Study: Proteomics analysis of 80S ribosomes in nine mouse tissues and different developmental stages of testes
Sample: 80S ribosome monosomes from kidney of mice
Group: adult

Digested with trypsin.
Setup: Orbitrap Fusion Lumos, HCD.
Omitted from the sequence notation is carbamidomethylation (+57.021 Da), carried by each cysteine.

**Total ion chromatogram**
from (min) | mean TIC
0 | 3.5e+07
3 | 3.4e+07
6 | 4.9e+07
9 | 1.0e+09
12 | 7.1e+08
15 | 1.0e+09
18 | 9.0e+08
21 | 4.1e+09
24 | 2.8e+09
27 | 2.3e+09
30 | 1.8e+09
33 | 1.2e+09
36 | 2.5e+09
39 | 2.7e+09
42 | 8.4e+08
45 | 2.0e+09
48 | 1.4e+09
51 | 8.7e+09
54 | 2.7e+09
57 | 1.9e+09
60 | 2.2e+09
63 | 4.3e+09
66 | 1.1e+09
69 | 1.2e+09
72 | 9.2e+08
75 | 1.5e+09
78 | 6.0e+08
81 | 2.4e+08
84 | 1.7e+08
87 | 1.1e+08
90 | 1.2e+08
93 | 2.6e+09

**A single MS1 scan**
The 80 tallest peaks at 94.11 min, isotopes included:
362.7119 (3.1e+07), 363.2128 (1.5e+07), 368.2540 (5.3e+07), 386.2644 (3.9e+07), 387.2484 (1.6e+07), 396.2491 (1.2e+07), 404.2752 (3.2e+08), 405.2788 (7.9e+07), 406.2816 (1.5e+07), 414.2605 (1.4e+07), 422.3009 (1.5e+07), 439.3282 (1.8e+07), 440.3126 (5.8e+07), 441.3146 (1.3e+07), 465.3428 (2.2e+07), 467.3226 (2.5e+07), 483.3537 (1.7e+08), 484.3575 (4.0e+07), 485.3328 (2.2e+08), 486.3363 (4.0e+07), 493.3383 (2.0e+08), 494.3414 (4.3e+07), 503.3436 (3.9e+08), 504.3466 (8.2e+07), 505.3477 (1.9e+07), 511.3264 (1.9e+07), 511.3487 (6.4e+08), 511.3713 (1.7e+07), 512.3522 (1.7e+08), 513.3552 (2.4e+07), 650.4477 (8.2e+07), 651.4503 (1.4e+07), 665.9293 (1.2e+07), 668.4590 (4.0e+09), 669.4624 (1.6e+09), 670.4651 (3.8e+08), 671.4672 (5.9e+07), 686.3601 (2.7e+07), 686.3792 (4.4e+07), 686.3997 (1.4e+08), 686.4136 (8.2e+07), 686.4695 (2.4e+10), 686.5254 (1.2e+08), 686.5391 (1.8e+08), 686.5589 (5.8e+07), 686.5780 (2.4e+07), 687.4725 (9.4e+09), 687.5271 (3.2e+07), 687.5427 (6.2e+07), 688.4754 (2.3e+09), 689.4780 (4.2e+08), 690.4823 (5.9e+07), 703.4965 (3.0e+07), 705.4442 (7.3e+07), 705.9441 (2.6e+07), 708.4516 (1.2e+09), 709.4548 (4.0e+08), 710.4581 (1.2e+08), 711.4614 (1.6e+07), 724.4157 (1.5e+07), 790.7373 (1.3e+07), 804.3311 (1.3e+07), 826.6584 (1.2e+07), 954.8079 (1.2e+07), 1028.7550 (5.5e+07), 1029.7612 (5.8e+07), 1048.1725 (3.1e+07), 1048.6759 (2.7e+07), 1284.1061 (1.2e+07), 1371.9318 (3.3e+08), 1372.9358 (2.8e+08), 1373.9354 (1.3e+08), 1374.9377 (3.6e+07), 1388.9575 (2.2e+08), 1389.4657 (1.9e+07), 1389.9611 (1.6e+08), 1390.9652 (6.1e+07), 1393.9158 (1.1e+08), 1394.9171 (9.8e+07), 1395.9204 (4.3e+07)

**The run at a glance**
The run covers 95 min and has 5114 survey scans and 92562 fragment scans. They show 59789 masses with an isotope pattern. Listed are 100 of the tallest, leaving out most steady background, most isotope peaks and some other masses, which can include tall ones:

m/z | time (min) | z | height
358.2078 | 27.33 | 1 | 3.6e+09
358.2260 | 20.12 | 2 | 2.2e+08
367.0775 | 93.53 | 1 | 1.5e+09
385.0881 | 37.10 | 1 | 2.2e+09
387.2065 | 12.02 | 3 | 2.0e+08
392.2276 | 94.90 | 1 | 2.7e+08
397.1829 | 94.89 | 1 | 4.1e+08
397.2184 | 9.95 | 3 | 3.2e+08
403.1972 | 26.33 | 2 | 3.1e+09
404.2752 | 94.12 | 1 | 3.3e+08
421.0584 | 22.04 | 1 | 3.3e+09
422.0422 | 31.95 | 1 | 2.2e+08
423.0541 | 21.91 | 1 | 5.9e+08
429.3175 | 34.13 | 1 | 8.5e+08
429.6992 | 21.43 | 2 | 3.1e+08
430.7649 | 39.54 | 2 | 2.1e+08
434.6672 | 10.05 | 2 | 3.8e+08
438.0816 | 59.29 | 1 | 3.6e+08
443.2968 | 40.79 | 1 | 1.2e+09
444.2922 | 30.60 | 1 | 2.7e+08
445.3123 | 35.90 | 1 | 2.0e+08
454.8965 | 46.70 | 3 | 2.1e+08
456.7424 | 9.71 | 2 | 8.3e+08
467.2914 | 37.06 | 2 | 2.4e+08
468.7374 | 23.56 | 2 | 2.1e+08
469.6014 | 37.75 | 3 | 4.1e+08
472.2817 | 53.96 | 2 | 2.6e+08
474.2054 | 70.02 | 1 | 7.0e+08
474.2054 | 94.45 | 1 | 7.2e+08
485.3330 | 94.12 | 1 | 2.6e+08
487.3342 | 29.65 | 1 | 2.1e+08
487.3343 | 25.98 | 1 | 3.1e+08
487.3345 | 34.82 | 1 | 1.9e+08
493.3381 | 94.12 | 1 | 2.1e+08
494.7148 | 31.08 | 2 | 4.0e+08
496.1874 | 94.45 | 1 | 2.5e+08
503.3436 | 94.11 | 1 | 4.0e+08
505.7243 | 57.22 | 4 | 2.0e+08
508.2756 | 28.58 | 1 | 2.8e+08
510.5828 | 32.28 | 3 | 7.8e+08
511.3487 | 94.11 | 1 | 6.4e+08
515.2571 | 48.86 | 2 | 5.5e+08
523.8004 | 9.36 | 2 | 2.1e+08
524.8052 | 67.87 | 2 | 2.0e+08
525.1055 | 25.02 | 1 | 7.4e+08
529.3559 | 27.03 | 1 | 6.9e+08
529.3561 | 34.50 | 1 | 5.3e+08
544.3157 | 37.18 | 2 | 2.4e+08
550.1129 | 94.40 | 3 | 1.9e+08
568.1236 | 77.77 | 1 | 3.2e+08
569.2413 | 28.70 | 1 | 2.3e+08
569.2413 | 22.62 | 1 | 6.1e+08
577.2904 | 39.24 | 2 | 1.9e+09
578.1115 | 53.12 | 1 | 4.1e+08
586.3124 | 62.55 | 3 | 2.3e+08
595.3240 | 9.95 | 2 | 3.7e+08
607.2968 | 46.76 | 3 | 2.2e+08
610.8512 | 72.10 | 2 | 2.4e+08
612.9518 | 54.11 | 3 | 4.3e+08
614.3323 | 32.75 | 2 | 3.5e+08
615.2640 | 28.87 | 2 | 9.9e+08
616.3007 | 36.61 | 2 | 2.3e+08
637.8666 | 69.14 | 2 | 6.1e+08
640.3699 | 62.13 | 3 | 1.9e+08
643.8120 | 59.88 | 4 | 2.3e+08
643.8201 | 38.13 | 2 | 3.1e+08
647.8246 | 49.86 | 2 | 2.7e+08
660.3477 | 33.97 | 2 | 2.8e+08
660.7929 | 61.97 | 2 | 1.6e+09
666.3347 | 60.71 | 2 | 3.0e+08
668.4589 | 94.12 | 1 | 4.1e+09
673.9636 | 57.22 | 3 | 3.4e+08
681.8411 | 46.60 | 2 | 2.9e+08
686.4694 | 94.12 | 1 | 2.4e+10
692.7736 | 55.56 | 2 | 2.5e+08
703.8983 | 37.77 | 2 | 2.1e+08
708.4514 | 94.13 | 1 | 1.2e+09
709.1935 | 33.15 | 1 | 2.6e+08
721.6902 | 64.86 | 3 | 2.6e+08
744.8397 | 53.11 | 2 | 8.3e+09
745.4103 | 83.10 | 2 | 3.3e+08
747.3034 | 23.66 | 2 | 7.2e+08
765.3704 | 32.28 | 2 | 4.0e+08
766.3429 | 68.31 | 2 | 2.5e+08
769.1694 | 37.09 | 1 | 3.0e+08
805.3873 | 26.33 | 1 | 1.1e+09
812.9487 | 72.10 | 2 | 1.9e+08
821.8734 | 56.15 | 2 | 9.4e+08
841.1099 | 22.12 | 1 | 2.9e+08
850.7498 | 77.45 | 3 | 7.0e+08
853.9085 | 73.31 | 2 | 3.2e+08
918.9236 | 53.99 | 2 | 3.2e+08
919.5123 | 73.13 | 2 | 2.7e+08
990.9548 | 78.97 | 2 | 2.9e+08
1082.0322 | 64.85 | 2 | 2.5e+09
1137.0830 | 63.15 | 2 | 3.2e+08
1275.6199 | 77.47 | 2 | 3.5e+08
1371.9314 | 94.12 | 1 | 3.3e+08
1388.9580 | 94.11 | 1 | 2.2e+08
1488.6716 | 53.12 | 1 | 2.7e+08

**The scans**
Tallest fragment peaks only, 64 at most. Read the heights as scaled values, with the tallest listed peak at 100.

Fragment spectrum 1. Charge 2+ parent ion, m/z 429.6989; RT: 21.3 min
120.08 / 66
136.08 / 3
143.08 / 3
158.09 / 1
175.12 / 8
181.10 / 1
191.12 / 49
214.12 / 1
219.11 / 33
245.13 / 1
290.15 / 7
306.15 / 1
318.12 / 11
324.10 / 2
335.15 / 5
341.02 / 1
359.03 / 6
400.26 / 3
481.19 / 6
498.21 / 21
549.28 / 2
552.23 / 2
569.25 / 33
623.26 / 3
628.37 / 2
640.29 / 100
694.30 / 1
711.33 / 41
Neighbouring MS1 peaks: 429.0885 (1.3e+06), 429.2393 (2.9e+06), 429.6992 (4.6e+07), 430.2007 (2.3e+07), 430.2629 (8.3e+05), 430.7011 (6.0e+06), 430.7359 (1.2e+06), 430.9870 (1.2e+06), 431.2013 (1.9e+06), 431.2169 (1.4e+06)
Assigned peaks: y1 +R 175.12 | y2 +C 335.15 | y3 +Y 498.21 | y4 +A 569.25 | y5 +A 640.29 | y6 +A 711.33 | b2 +FA 219.11 | b3 +A 290.15 | y1-NH3 158.09 | y2-NH3 318.12 | y3-NH3 481.19 | y4-NH3 552.23 | y5-NH3 623.26 | y6-NH3 694.30 | a2 191.12 | AA internal 143.08 | AAA internal 214.12 | AAY internal 306.15 | YC internal 324.10 | immonium F 120.08 | immonium Y 136.08
Possible sequences: {"FAAAYCR": "very high, 99%"}
Source protein: Pyruvate dehydrogenase E1 component subunit alpha, somatic form, mitochondrial (Pdha1, P35486)

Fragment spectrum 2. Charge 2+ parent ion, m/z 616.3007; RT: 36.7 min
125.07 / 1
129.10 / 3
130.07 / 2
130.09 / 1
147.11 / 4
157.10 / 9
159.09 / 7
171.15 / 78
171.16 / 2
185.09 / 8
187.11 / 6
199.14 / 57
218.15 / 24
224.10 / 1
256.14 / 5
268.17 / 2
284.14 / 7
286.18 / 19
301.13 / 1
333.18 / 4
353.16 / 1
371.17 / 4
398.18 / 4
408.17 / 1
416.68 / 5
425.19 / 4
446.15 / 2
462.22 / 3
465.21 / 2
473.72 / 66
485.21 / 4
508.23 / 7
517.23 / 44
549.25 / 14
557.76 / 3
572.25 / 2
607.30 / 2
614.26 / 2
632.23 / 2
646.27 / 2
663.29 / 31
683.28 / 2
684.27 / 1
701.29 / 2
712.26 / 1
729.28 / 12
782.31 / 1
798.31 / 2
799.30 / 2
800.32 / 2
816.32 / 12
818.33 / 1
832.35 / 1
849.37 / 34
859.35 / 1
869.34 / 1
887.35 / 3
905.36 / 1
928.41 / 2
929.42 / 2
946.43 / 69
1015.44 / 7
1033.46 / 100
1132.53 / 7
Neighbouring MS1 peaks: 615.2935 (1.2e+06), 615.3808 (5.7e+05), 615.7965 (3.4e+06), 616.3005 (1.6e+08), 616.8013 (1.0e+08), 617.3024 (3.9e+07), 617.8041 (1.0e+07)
Assigned peaks: y1 +K 147.11 | y2 +A 218.15 | y3 +D 333.18 | y4 +E 462.22 | y5 +S 549.25 | y6 +N 663.29 | y7 +W 849.37 | y7^2 425.19 | y8 +P 946.43 | y8^2 473.72 | y9 +S 1033.46 | y9^2 517.23 | y10 +V 1132.53 | b2 +VV 199.14 | b3 +S 286.18 | y1-H2O 129.10 | y1-NH3 130.09 | y6-NH3 646.27 | y7-NH3 832.35 | y7-NH3^2 416.68 | y8-H2O 928.41 | y8-NH3^2 465.21 | y9-H2O 1015.44 | y9-H2O^2 508.23 | y10-H2O^2 557.76 | b3-H2O 268.17 | a2 171.15 | parent-H2O^2 607.30 | SP-CO internal 157.10 | SP internal 185.09 | VS internal 187.11 | PW-CO internal 256.14 | PW internal 284.14 | WN internal 301.13 | SPW-H2O internal 353.16 | SPW internal 371.17 | PWN internal 398.18 | NSED internal 446.15 | SPWN internal 485.21 | PWNSE internal 614.26 | PWNSED internal 729.28 | immonium W 159.09 | y8-H2O iso1 929.42
Possible sequences: {"VVSPWNSEDAK": "very high, 99%"}
Source protein: Pyruvate dehydrogenase E1 component subunit beta, mitochondrial (Pdhb, Q9D051)

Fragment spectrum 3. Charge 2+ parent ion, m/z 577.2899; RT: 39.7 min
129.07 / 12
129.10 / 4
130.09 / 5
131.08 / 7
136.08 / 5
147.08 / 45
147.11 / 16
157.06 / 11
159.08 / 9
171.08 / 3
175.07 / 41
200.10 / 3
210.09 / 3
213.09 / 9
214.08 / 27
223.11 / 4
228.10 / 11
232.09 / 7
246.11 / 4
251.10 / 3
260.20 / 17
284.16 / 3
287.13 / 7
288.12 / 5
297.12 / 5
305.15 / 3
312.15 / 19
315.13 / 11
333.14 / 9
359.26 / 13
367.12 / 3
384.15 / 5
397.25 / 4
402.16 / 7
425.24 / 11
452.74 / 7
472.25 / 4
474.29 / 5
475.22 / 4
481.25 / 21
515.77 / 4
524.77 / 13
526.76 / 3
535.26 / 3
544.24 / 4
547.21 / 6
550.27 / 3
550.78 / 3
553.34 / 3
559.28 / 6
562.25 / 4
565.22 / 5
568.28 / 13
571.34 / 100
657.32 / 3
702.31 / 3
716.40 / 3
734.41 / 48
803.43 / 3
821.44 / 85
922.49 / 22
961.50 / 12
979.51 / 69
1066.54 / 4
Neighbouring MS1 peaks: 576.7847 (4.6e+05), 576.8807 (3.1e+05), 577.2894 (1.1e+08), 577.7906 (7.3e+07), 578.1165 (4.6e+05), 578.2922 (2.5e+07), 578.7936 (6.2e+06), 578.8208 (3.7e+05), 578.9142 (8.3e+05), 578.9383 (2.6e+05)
Assigned peaks: y1 +K 147.11 | y2 +L 260.20 | y3 +V 359.26 | y4 +D 474.29 | y5 +P 571.34 | y6 +Y 734.41 | y7 +S 821.44 | y8 +T 922.49 | y9 +G 979.51 | y10 +S 1066.54 | b2 +SS 175.07 | b3 +G 232.09 | b4 +T 333.14 | y1-H2O 129.10 | y1-NH3 130.09 | y6-H2O 716.40 | y7-H2O 803.43 | y8-H2O^2 452.74 | y9-H2O 961.50 | y9-H2O^2 481.25 | y10-H2O^2 524.77 | b2-H2O 157.06 | b3-H2O 214.08 | b4-H2O 315.13 | b5-H2O 402.16 | b6-H2O 565.22 | a2 147.08 | a4 305.15 | parent-H2O^2 568.28 | GT-CO internal 131.08 | GT internal 159.08 | PD internal 213.09 | SY-CO internal 223.11 | SGT-H2O internal 228.10 | SGT internal 246.11 | SY internal 251.10 | PDV internal 312.15 | PDVL internal 425.24 | YPDV internal 475.22 | immonium Y 136.08
Possible sequences: {"SSGTSYPDVLK": "very high, 99%"}
Source protein: Serine protease 1 (PRSS1, P00760, Bos taurus), a common contaminant

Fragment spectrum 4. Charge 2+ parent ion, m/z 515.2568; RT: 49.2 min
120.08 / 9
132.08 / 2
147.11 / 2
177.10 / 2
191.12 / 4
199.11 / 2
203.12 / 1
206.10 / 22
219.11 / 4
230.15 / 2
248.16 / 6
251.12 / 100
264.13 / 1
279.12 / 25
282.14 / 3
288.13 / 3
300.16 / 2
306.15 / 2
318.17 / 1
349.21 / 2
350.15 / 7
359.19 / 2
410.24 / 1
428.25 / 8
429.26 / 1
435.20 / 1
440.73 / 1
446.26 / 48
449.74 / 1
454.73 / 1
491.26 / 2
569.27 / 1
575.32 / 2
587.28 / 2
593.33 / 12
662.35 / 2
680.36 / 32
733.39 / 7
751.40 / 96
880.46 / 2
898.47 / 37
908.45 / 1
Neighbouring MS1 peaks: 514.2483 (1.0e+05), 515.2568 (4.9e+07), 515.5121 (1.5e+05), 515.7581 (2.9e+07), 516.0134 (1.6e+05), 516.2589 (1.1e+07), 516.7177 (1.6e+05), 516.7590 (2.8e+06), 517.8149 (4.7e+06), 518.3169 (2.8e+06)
Assigned peaks: y1 +K 147.11 | y2 +T 248.16 | y3 +T 349.21 | y4 +P 446.26 | y5 +F 593.33 | y6 +S 680.36 | y7 +A 751.40 | y8 +F 898.47 | y8^2 449.74 | b2 +MF 279.12 | b3 +A 350.15 | y2-H2O 230.15 | y4-H2O 428.25 | y5-H2O 575.32 | y6-H2O 662.35 | y7-H2O 733.39 | y8-H2O 880.46 | y8-H2O^2 440.73 | a2 251.12 | FA-CO internal 191.12 | PT internal 199.11 | FA internal 219.11 | PTT-H2O internal 282.14 | FAS-H2O internal 288.13 | PTT internal 300.16 | FAS internal 306.15 | immonium F 120.08
Possible sequences: {"MFASFPTTK": "very high, 99%"}
Source protein: Alpha globin 1 (Hba-a1, Q91VB8)

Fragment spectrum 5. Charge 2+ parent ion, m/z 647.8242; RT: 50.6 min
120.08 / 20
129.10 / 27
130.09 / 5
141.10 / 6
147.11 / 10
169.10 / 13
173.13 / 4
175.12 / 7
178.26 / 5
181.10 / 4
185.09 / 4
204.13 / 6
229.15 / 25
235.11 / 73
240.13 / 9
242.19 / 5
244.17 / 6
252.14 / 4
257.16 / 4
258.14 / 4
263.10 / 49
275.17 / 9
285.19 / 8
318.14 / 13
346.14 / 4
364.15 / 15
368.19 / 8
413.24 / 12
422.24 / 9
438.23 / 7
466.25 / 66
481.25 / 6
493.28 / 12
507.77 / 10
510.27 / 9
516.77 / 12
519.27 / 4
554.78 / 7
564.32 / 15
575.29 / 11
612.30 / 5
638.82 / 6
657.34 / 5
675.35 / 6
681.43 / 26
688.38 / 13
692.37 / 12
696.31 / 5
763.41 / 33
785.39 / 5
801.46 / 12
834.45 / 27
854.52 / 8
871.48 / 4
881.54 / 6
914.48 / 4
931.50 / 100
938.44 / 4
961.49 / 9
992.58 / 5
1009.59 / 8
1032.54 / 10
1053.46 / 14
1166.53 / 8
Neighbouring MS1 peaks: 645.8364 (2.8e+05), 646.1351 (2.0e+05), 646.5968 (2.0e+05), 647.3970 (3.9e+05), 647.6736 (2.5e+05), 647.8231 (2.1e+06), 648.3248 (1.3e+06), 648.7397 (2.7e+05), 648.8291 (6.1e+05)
Assigned peaks: y1 +K 147.11 | y2 +Q 275.17 | y3 +F 422.24 | y4 +A 493.28 | y5 +A 564.32 | y6 +Q 692.37 | y7 +A 763.41 | y8 +A 834.45 | y9 +P 931.50 | y9^2 466.25 | y10^2 +T 516.77 | b2 +DF 263.10 | b3 +T 364.15 | y1-H2O 129.10 | y1-NH3 130.09 | y2-H2O 257.16 | y2-NH3 258.14 | y6-NH3 675.35 | y9-NH3 914.48 | y10-H2O^2 507.77 | b3-H2O 346.14 | a2 235.11 | parent-H2O^2 638.82 | PA-CO internal 141.10 | PA internal 169.10 | PAA internal 240.13 | PAAQ internal 368.19 | PAAQAA internal 510.27 | immonium F 120.08
Possible sequences: {"DFTPAAQAAFQK": "very high, 99%"}
Source protein: Beta-globin (Hbb-bs, A8DUK4) (or a close relative)

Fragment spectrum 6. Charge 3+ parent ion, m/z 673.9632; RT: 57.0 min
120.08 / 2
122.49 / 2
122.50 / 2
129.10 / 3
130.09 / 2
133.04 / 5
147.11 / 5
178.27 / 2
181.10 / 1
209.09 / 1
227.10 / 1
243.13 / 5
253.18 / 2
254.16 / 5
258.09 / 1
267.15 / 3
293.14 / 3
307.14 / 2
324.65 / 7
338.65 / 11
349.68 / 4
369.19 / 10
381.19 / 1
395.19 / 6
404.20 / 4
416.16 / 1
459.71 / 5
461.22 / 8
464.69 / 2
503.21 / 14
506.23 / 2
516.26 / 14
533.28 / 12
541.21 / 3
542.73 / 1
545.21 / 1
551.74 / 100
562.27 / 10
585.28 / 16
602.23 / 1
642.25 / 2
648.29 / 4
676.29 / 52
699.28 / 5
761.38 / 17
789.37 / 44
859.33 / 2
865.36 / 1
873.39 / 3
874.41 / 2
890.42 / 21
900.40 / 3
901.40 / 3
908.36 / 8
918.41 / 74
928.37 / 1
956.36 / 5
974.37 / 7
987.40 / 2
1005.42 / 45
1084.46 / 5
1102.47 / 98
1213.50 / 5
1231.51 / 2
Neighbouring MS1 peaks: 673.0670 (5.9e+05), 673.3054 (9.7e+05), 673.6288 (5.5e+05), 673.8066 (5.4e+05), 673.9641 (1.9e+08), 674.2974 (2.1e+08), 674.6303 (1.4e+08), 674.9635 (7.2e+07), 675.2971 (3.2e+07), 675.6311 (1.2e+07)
Assigned peaks: y1 +K 147.11 | y2 +C 307.14 | y6^2 404.20 | b9 1084.46 | b9^2 542.73 | b10 +E 1213.50 | y1-H2O 129.10 | y1-NH3 130.09 | y6-H2O 789.37 | y6-H2O^2 395.19 | y7-H2O 918.41 | y7-H2O^2 459.71 | b15-H2O^2 928.37 | DHK internal 381.19 | immonium C(cam) 133.04
Possible sequences: {"GLM[Oxidation]CPDHKEEVTHYCK": "high, 85%", "something else": "very low, 15%"}
Source protein: Tripartite motif-containing protein 46 (Trim46, Q7TNM2)

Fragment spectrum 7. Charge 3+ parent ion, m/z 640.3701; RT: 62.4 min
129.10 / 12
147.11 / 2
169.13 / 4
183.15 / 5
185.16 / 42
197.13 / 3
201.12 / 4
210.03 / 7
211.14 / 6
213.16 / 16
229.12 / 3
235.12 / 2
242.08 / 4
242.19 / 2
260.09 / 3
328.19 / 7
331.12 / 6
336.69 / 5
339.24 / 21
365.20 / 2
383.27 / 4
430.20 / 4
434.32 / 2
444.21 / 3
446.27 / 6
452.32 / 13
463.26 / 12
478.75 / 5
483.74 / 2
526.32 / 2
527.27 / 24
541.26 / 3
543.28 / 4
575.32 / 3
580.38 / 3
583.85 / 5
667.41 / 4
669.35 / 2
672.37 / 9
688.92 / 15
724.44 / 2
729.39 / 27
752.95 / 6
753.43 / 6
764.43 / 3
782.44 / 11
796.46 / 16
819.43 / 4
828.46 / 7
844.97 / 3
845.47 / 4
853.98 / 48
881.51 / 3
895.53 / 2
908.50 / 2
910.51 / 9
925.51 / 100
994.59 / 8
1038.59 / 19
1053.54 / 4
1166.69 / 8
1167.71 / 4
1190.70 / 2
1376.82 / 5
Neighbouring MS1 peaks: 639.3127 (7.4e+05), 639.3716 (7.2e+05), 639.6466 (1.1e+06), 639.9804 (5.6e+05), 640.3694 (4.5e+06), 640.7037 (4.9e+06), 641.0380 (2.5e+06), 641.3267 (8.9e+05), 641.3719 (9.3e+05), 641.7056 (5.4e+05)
Assigned peaks: y4 446.27 | y5 +E 575.32 | y6 +P 672.37 | y6^2 336.69 | y7 +G 729.39 | y7^2 365.20 | y8 +V 828.46 | y9 +P 925.51 | y9^2 463.26 | y10 +I 1038.59 | y11 +K 1166.69 | y11^2 583.85 | y13 +PI 1376.82 | y13^2 688.92 | y14^2 +A 724.44 | y15^2 +G 752.95 | y16^2 +S 796.46 | y17^2 +D 853.98 | y18^2 +L 910.51 | b2 +VL 213.16 | b3 +D 328.19 | b6 +SGA 543.28 | b9 +PIK 881.51 | b10 +I 994.59 | y17-H2O^2 844.97 | a2 185.16 | PV-CO internal 169.13 | PI-CO internal 183.15 | PV internal 197.13 | LD-CO internal 201.12 | PI internal 211.14 | LD internal 229.12 | DSG-H2O internal 242.08 | IK internal 242.19 | DSG internal 260.09 | DSGA internal 331.12 | PIK internal 339.24 | PIKI internal 452.32 | y17-H2O^2 iso1 845.47
Possible sequences: {"VLDSGAPIKIPVGPETLGR": "very high, 99%"}
Source protein: ATP synthase F(1) complex catalytic subunit beta, mitochondrial (Atp5f1b, P56480)

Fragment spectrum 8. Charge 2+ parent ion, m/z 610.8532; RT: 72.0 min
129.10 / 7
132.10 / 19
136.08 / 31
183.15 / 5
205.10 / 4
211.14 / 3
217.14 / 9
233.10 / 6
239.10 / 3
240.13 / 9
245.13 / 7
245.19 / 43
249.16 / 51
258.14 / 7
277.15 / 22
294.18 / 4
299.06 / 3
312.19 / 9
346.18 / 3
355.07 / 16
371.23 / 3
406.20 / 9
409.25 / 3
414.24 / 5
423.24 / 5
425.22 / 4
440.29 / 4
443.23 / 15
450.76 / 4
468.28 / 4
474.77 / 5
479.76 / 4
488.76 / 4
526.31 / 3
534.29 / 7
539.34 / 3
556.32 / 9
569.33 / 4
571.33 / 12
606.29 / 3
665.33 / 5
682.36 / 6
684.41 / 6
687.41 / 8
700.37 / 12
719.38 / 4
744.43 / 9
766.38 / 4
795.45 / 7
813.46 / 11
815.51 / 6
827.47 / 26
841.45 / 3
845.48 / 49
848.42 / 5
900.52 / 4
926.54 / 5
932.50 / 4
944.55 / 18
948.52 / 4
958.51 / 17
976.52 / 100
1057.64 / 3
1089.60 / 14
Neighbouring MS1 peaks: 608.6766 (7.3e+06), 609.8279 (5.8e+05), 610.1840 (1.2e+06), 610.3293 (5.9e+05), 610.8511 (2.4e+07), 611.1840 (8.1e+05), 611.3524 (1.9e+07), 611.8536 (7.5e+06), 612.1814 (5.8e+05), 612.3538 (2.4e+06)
Assigned peaks: y1 +L 132.10 | y2 +L 245.19 | y6 687.41 | y7 +K 815.51 | y8 +E 944.55 | y9 +L 1057.64 | b2 +YL 277.15 | b3 +E 406.20 | b4 +K 534.29 | b6 +PI 744.43 | b7 +T 845.48 | b7^2 423.24 | b8 +M 976.52 | b8^2 488.76 | b9 +L 1089.60 | y8-H2O 926.54 | b7-H2O 827.47 | b7-H2O^2 414.24 | b8-H2O 958.51 | b8-H2O^2 479.76 | a2 249.16 | a8 948.52 | PI-CO internal 183.15 | TM-CO internal 205.10 | PI internal 211.14 | ML-CO internal 217.14 | TM internal 233.10 | EK-H2O internal 240.13 | ML internal 245.13 | EK internal 258.14 | PIT-H2O internal 294.18 | PIT internal 312.19 | ITM internal 346.18 | LEK internal 371.23 | KPIT internal 440.29 | PITM internal 443.23 | LEKP internal 468.28 | PITML internal 556.32 | immonium Y 136.08
Possible sequences: {"YLEKPITMLL": "very high, 99%"}
Source protein: Dihydrolipoyllysine-residue acetyltransferase component of pyruvate dehydrogenase complex, mitochondrial (Dlat, Q8BMF4)

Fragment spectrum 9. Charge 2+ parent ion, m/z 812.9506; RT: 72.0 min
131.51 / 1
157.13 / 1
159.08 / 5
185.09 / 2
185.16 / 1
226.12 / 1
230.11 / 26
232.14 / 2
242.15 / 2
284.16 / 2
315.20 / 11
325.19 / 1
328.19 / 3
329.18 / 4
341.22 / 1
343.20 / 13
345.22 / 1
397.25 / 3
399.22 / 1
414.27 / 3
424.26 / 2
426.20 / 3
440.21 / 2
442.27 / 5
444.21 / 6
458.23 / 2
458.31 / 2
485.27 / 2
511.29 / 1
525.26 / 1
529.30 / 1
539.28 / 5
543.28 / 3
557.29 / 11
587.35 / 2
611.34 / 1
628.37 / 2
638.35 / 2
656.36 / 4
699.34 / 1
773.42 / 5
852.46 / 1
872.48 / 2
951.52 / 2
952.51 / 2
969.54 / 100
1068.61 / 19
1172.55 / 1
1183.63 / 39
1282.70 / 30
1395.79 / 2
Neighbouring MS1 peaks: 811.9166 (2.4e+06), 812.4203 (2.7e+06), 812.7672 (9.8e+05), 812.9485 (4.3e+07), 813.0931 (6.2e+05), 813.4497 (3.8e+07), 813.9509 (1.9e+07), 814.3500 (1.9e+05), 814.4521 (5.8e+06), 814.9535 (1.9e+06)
Assigned peaks: y2 +GR 232.14 | y3 +L 345.22 | y4 +L 458.31 | y5 +E 587.35 | y7 +GE 773.42 | y8 +V 872.48 | y9 +P 969.54 | y9^2 485.27 | y10 +V 1068.61 | y11 +D 1183.63 | y12 +V 1282.70 | y13 +I 1395.79 | b2 +TG 159.08 | b3 +A 230.11 | b4 +I 343.20 | b5 +V 442.27 | b6 +D 557.29 | b7 +V 656.36 | y9-H2O 951.52 | y9-NH3 952.51 | b4-H2O 325.19 | b5-H2O 424.26 | b6-H2O 539.28 | b7-H2O 638.35 | a4 315.20 | a5 414.27 | a6 529.30 | a7 628.37 | GAI internal 242.15 | IVD internal 328.19 | GAIV internal 341.22
Possible sequences: {"TGAIVDVPVGEELLGR": "very high, 99%"}
Source protein: ATP synthase F(1) complex subunit alpha, mitochondrial (Atp5f1a, Q03265)

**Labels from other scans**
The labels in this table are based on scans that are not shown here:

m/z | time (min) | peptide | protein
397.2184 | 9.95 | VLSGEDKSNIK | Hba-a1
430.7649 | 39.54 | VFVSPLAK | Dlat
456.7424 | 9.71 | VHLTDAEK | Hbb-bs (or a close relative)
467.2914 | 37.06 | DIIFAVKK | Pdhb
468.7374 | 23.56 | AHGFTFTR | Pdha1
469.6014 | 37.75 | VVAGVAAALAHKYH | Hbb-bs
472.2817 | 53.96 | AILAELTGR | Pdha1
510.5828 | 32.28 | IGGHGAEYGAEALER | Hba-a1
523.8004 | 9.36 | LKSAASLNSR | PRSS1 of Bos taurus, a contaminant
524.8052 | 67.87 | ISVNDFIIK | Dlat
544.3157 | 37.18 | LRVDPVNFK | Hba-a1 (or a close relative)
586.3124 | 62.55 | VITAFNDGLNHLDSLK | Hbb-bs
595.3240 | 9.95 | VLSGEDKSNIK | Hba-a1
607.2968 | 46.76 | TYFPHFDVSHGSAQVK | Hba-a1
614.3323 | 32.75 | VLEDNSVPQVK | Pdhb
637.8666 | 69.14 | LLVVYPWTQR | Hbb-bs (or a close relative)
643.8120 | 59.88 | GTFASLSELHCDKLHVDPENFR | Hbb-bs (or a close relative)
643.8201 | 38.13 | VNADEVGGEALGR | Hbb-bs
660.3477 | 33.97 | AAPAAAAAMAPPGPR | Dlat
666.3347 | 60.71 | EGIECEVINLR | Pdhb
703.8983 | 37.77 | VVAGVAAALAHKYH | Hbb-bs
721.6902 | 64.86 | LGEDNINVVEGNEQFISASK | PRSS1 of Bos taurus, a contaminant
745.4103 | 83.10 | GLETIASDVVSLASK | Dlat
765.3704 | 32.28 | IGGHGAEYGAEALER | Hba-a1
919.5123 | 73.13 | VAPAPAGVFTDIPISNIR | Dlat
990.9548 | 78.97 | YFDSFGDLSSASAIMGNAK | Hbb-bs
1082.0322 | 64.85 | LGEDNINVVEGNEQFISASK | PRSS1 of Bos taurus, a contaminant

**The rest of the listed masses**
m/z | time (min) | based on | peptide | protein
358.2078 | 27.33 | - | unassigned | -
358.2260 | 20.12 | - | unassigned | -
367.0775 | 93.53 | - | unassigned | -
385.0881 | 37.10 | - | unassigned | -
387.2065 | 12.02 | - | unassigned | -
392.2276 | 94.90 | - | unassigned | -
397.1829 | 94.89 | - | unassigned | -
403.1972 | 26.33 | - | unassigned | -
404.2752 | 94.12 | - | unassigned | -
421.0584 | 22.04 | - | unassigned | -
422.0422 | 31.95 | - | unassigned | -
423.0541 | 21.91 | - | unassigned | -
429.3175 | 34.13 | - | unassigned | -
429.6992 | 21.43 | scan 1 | FAAAYCR | Pdha1
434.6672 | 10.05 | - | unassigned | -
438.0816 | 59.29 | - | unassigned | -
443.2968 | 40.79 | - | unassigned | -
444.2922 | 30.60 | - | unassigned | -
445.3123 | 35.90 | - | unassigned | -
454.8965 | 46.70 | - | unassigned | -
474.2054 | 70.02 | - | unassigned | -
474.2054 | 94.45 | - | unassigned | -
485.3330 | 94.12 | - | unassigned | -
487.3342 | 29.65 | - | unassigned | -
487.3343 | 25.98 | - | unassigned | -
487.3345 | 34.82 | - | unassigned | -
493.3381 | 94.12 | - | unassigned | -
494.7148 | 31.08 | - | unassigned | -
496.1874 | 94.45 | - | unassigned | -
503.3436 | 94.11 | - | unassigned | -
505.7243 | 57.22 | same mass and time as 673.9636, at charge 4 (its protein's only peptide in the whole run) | GLM[Oxidation]CPDHKEEVTHYCK | Trim46 (rests on one peptide)
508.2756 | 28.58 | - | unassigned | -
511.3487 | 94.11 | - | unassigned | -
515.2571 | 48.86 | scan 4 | MFASFPTTK | Hba-a1
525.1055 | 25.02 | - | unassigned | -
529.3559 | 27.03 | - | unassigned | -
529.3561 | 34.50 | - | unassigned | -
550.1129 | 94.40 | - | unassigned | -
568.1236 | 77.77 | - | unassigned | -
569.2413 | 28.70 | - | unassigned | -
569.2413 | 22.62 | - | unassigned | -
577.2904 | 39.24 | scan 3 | SSGTSYPDVLK | PRSS1 of Bos taurus, a contaminant
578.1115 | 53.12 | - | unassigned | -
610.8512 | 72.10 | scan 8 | YLEKPITMLL | Dlat
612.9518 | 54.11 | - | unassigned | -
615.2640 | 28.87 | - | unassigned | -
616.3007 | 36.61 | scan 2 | VVSPWNSEDAK | Pdhb
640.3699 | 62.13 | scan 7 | VLDSGAPIKIPVGPETLGR | Atp5f1b
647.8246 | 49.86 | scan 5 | DFTPAAQAAFQK | Hbb-bs (or a close relative)
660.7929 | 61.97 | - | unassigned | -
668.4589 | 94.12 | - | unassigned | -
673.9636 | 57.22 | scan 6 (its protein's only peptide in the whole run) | GLM[Oxidation]CPDHKEEVTHYCK | Trim46 (rests on one peptide)
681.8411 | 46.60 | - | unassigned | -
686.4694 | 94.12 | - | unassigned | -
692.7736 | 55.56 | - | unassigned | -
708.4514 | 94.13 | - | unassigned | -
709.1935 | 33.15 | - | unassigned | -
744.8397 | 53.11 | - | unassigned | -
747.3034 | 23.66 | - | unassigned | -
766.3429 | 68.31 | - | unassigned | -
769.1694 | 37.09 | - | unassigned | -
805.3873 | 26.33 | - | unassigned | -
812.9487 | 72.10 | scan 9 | TGAIVDVPVGEELLGR | Atp5f1a
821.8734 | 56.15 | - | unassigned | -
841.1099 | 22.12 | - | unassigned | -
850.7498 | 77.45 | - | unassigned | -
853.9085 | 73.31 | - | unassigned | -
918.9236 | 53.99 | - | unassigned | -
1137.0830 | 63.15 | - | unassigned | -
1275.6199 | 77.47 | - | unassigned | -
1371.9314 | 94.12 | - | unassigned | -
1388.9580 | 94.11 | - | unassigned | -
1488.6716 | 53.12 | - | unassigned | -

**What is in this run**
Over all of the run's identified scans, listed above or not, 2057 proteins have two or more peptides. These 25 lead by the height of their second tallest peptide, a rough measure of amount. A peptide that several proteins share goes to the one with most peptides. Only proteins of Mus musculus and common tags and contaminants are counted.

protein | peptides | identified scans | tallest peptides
Serine protease 1 (PRSS1, P00760, Bos taurus), a common contaminant | 46 | 140 | 2.5e+09 2.2e+09 1.9e+09
Beta-globin (Hbb-bs, A8DUK4) | 51 | 137 | 8.3e+08 6.1e+08 4.1e+08
Alpha globin 1 (Hba-a1, Q91VB8) | 29 | 77 | 7.8e+08 5.5e+08 3.7e+08
Pyruvate dehydrogenase E1 component subunit beta, mitochondrial (Pdhb, Q9D051) | 45 | 141 | 5.2e+08 3.5e+08 3.0e+08
Dihydrolipoyllysine-residue acetyltransferase component of pyruvate dehydrogenase complex, mitochondrial (Dlat, Q8BMF4) | 54 | 155 | 4.1e+08 3.3e+08 2.8e+08
Pyruvate dehydrogenase E1 component subunit alpha, somatic form, mitochondrial (Pdha1, P35486) | 63 | 199 | 3.1e+08 2.8e+08 2.6e+08
ATP synthase F(1) complex subunit alpha, mitochondrial (Atp5f1a, Q03265) | 70 | 154 | 1.9e+08 1.6e+08 1.4e+08
ATP synthase F(1) complex catalytic subunit beta, mitochondrial (Atp5f1b, P56480) | 40 | 130 | 1.9e+08 1.6e+08 1.4e+08
Actin, cytoplasmic 1 (Actb, P60710) | 42 | 113 | 2.3e+08 1.5e+08 1.2e+08
Large ribosomal subunit protein uL4 (Rpl4, Q9D8E6) | 55 | 109 | 1.5e+08 1.1e+08 9.5e+07
V-type proton ATPase subunit B, brain isoform (Atp6v1b2, P62814) | 29 | 44 | 1.8e+08 9.3e+07 2.0e+07
Albumin (Alb, P07724) | 62 | 133 | 9.9e+07 9.1e+07 8.4e+07
Large ribosomal subunit protein eL8 (Rpl7a, P12970) | 32 | 65 | 1.0e+08 8.9e+07 7.2e+07
Large ribosomal subunit protein eL6 (Rpl6, P47911) | 29 | 66 | 8.5e+07 8.3e+07 6.4e+07
Small ribosomal subunit protein eS19 (Rps19, Q9CZX8) | 20 | 48 | 9.1e+07 8.0e+07 7.8e+07
Small ribosomal subunit protein eS1 (Rps3a, P97351) | 54 | 99 | 8.5e+07 7.9e+07 7.4e+07
Small ribosomal subunit protein uS2 (Rpsa, P14206) | 17 | 41 | 1.4e+08 7.9e+07 6.4e+07
Large ribosomal subunit protein uL15 (Rpl27a, P14115) | 13 | 19 | 8.1e+07 7.9e+07 3.0e+07
Large ribosomal subunit protein eL30 (Rpl30, P62889) | 16 | 36 | 1.3e+08 7.8e+07 5.2e+07
Large ribosomal subunit protein eL19 (Rpl19, P84099) | 21 | 36 | 8.5e+07 7.7e+07 4.1e+07
Large ribosomal subunit protein uL11 (Rpl12, P35979) | 15 | 31 | 1.3e+08 7.7e+07 6.3e+07
Small ribosomal subunit protein eS26 (Rps26, P62855) | 5 | 16 | 1.0e+08 7.7e+07 1.7e+07
Small ribosomal subunit protein uS17 (Rps11, P62281) | 28 | 59 | 7.9e+07 7.2e+07 6.2e+07
Small ribosomal subunit protein eS6 (Rps6, P62754) | 24 | 48 | 7.3e+07 7.1e+07 3.5e+07
Large ribosomal subunit protein eL24 (Rpl24, Q8BP67) | 15 | 34 | 7.3e+07 7.0e+07 5.0e+07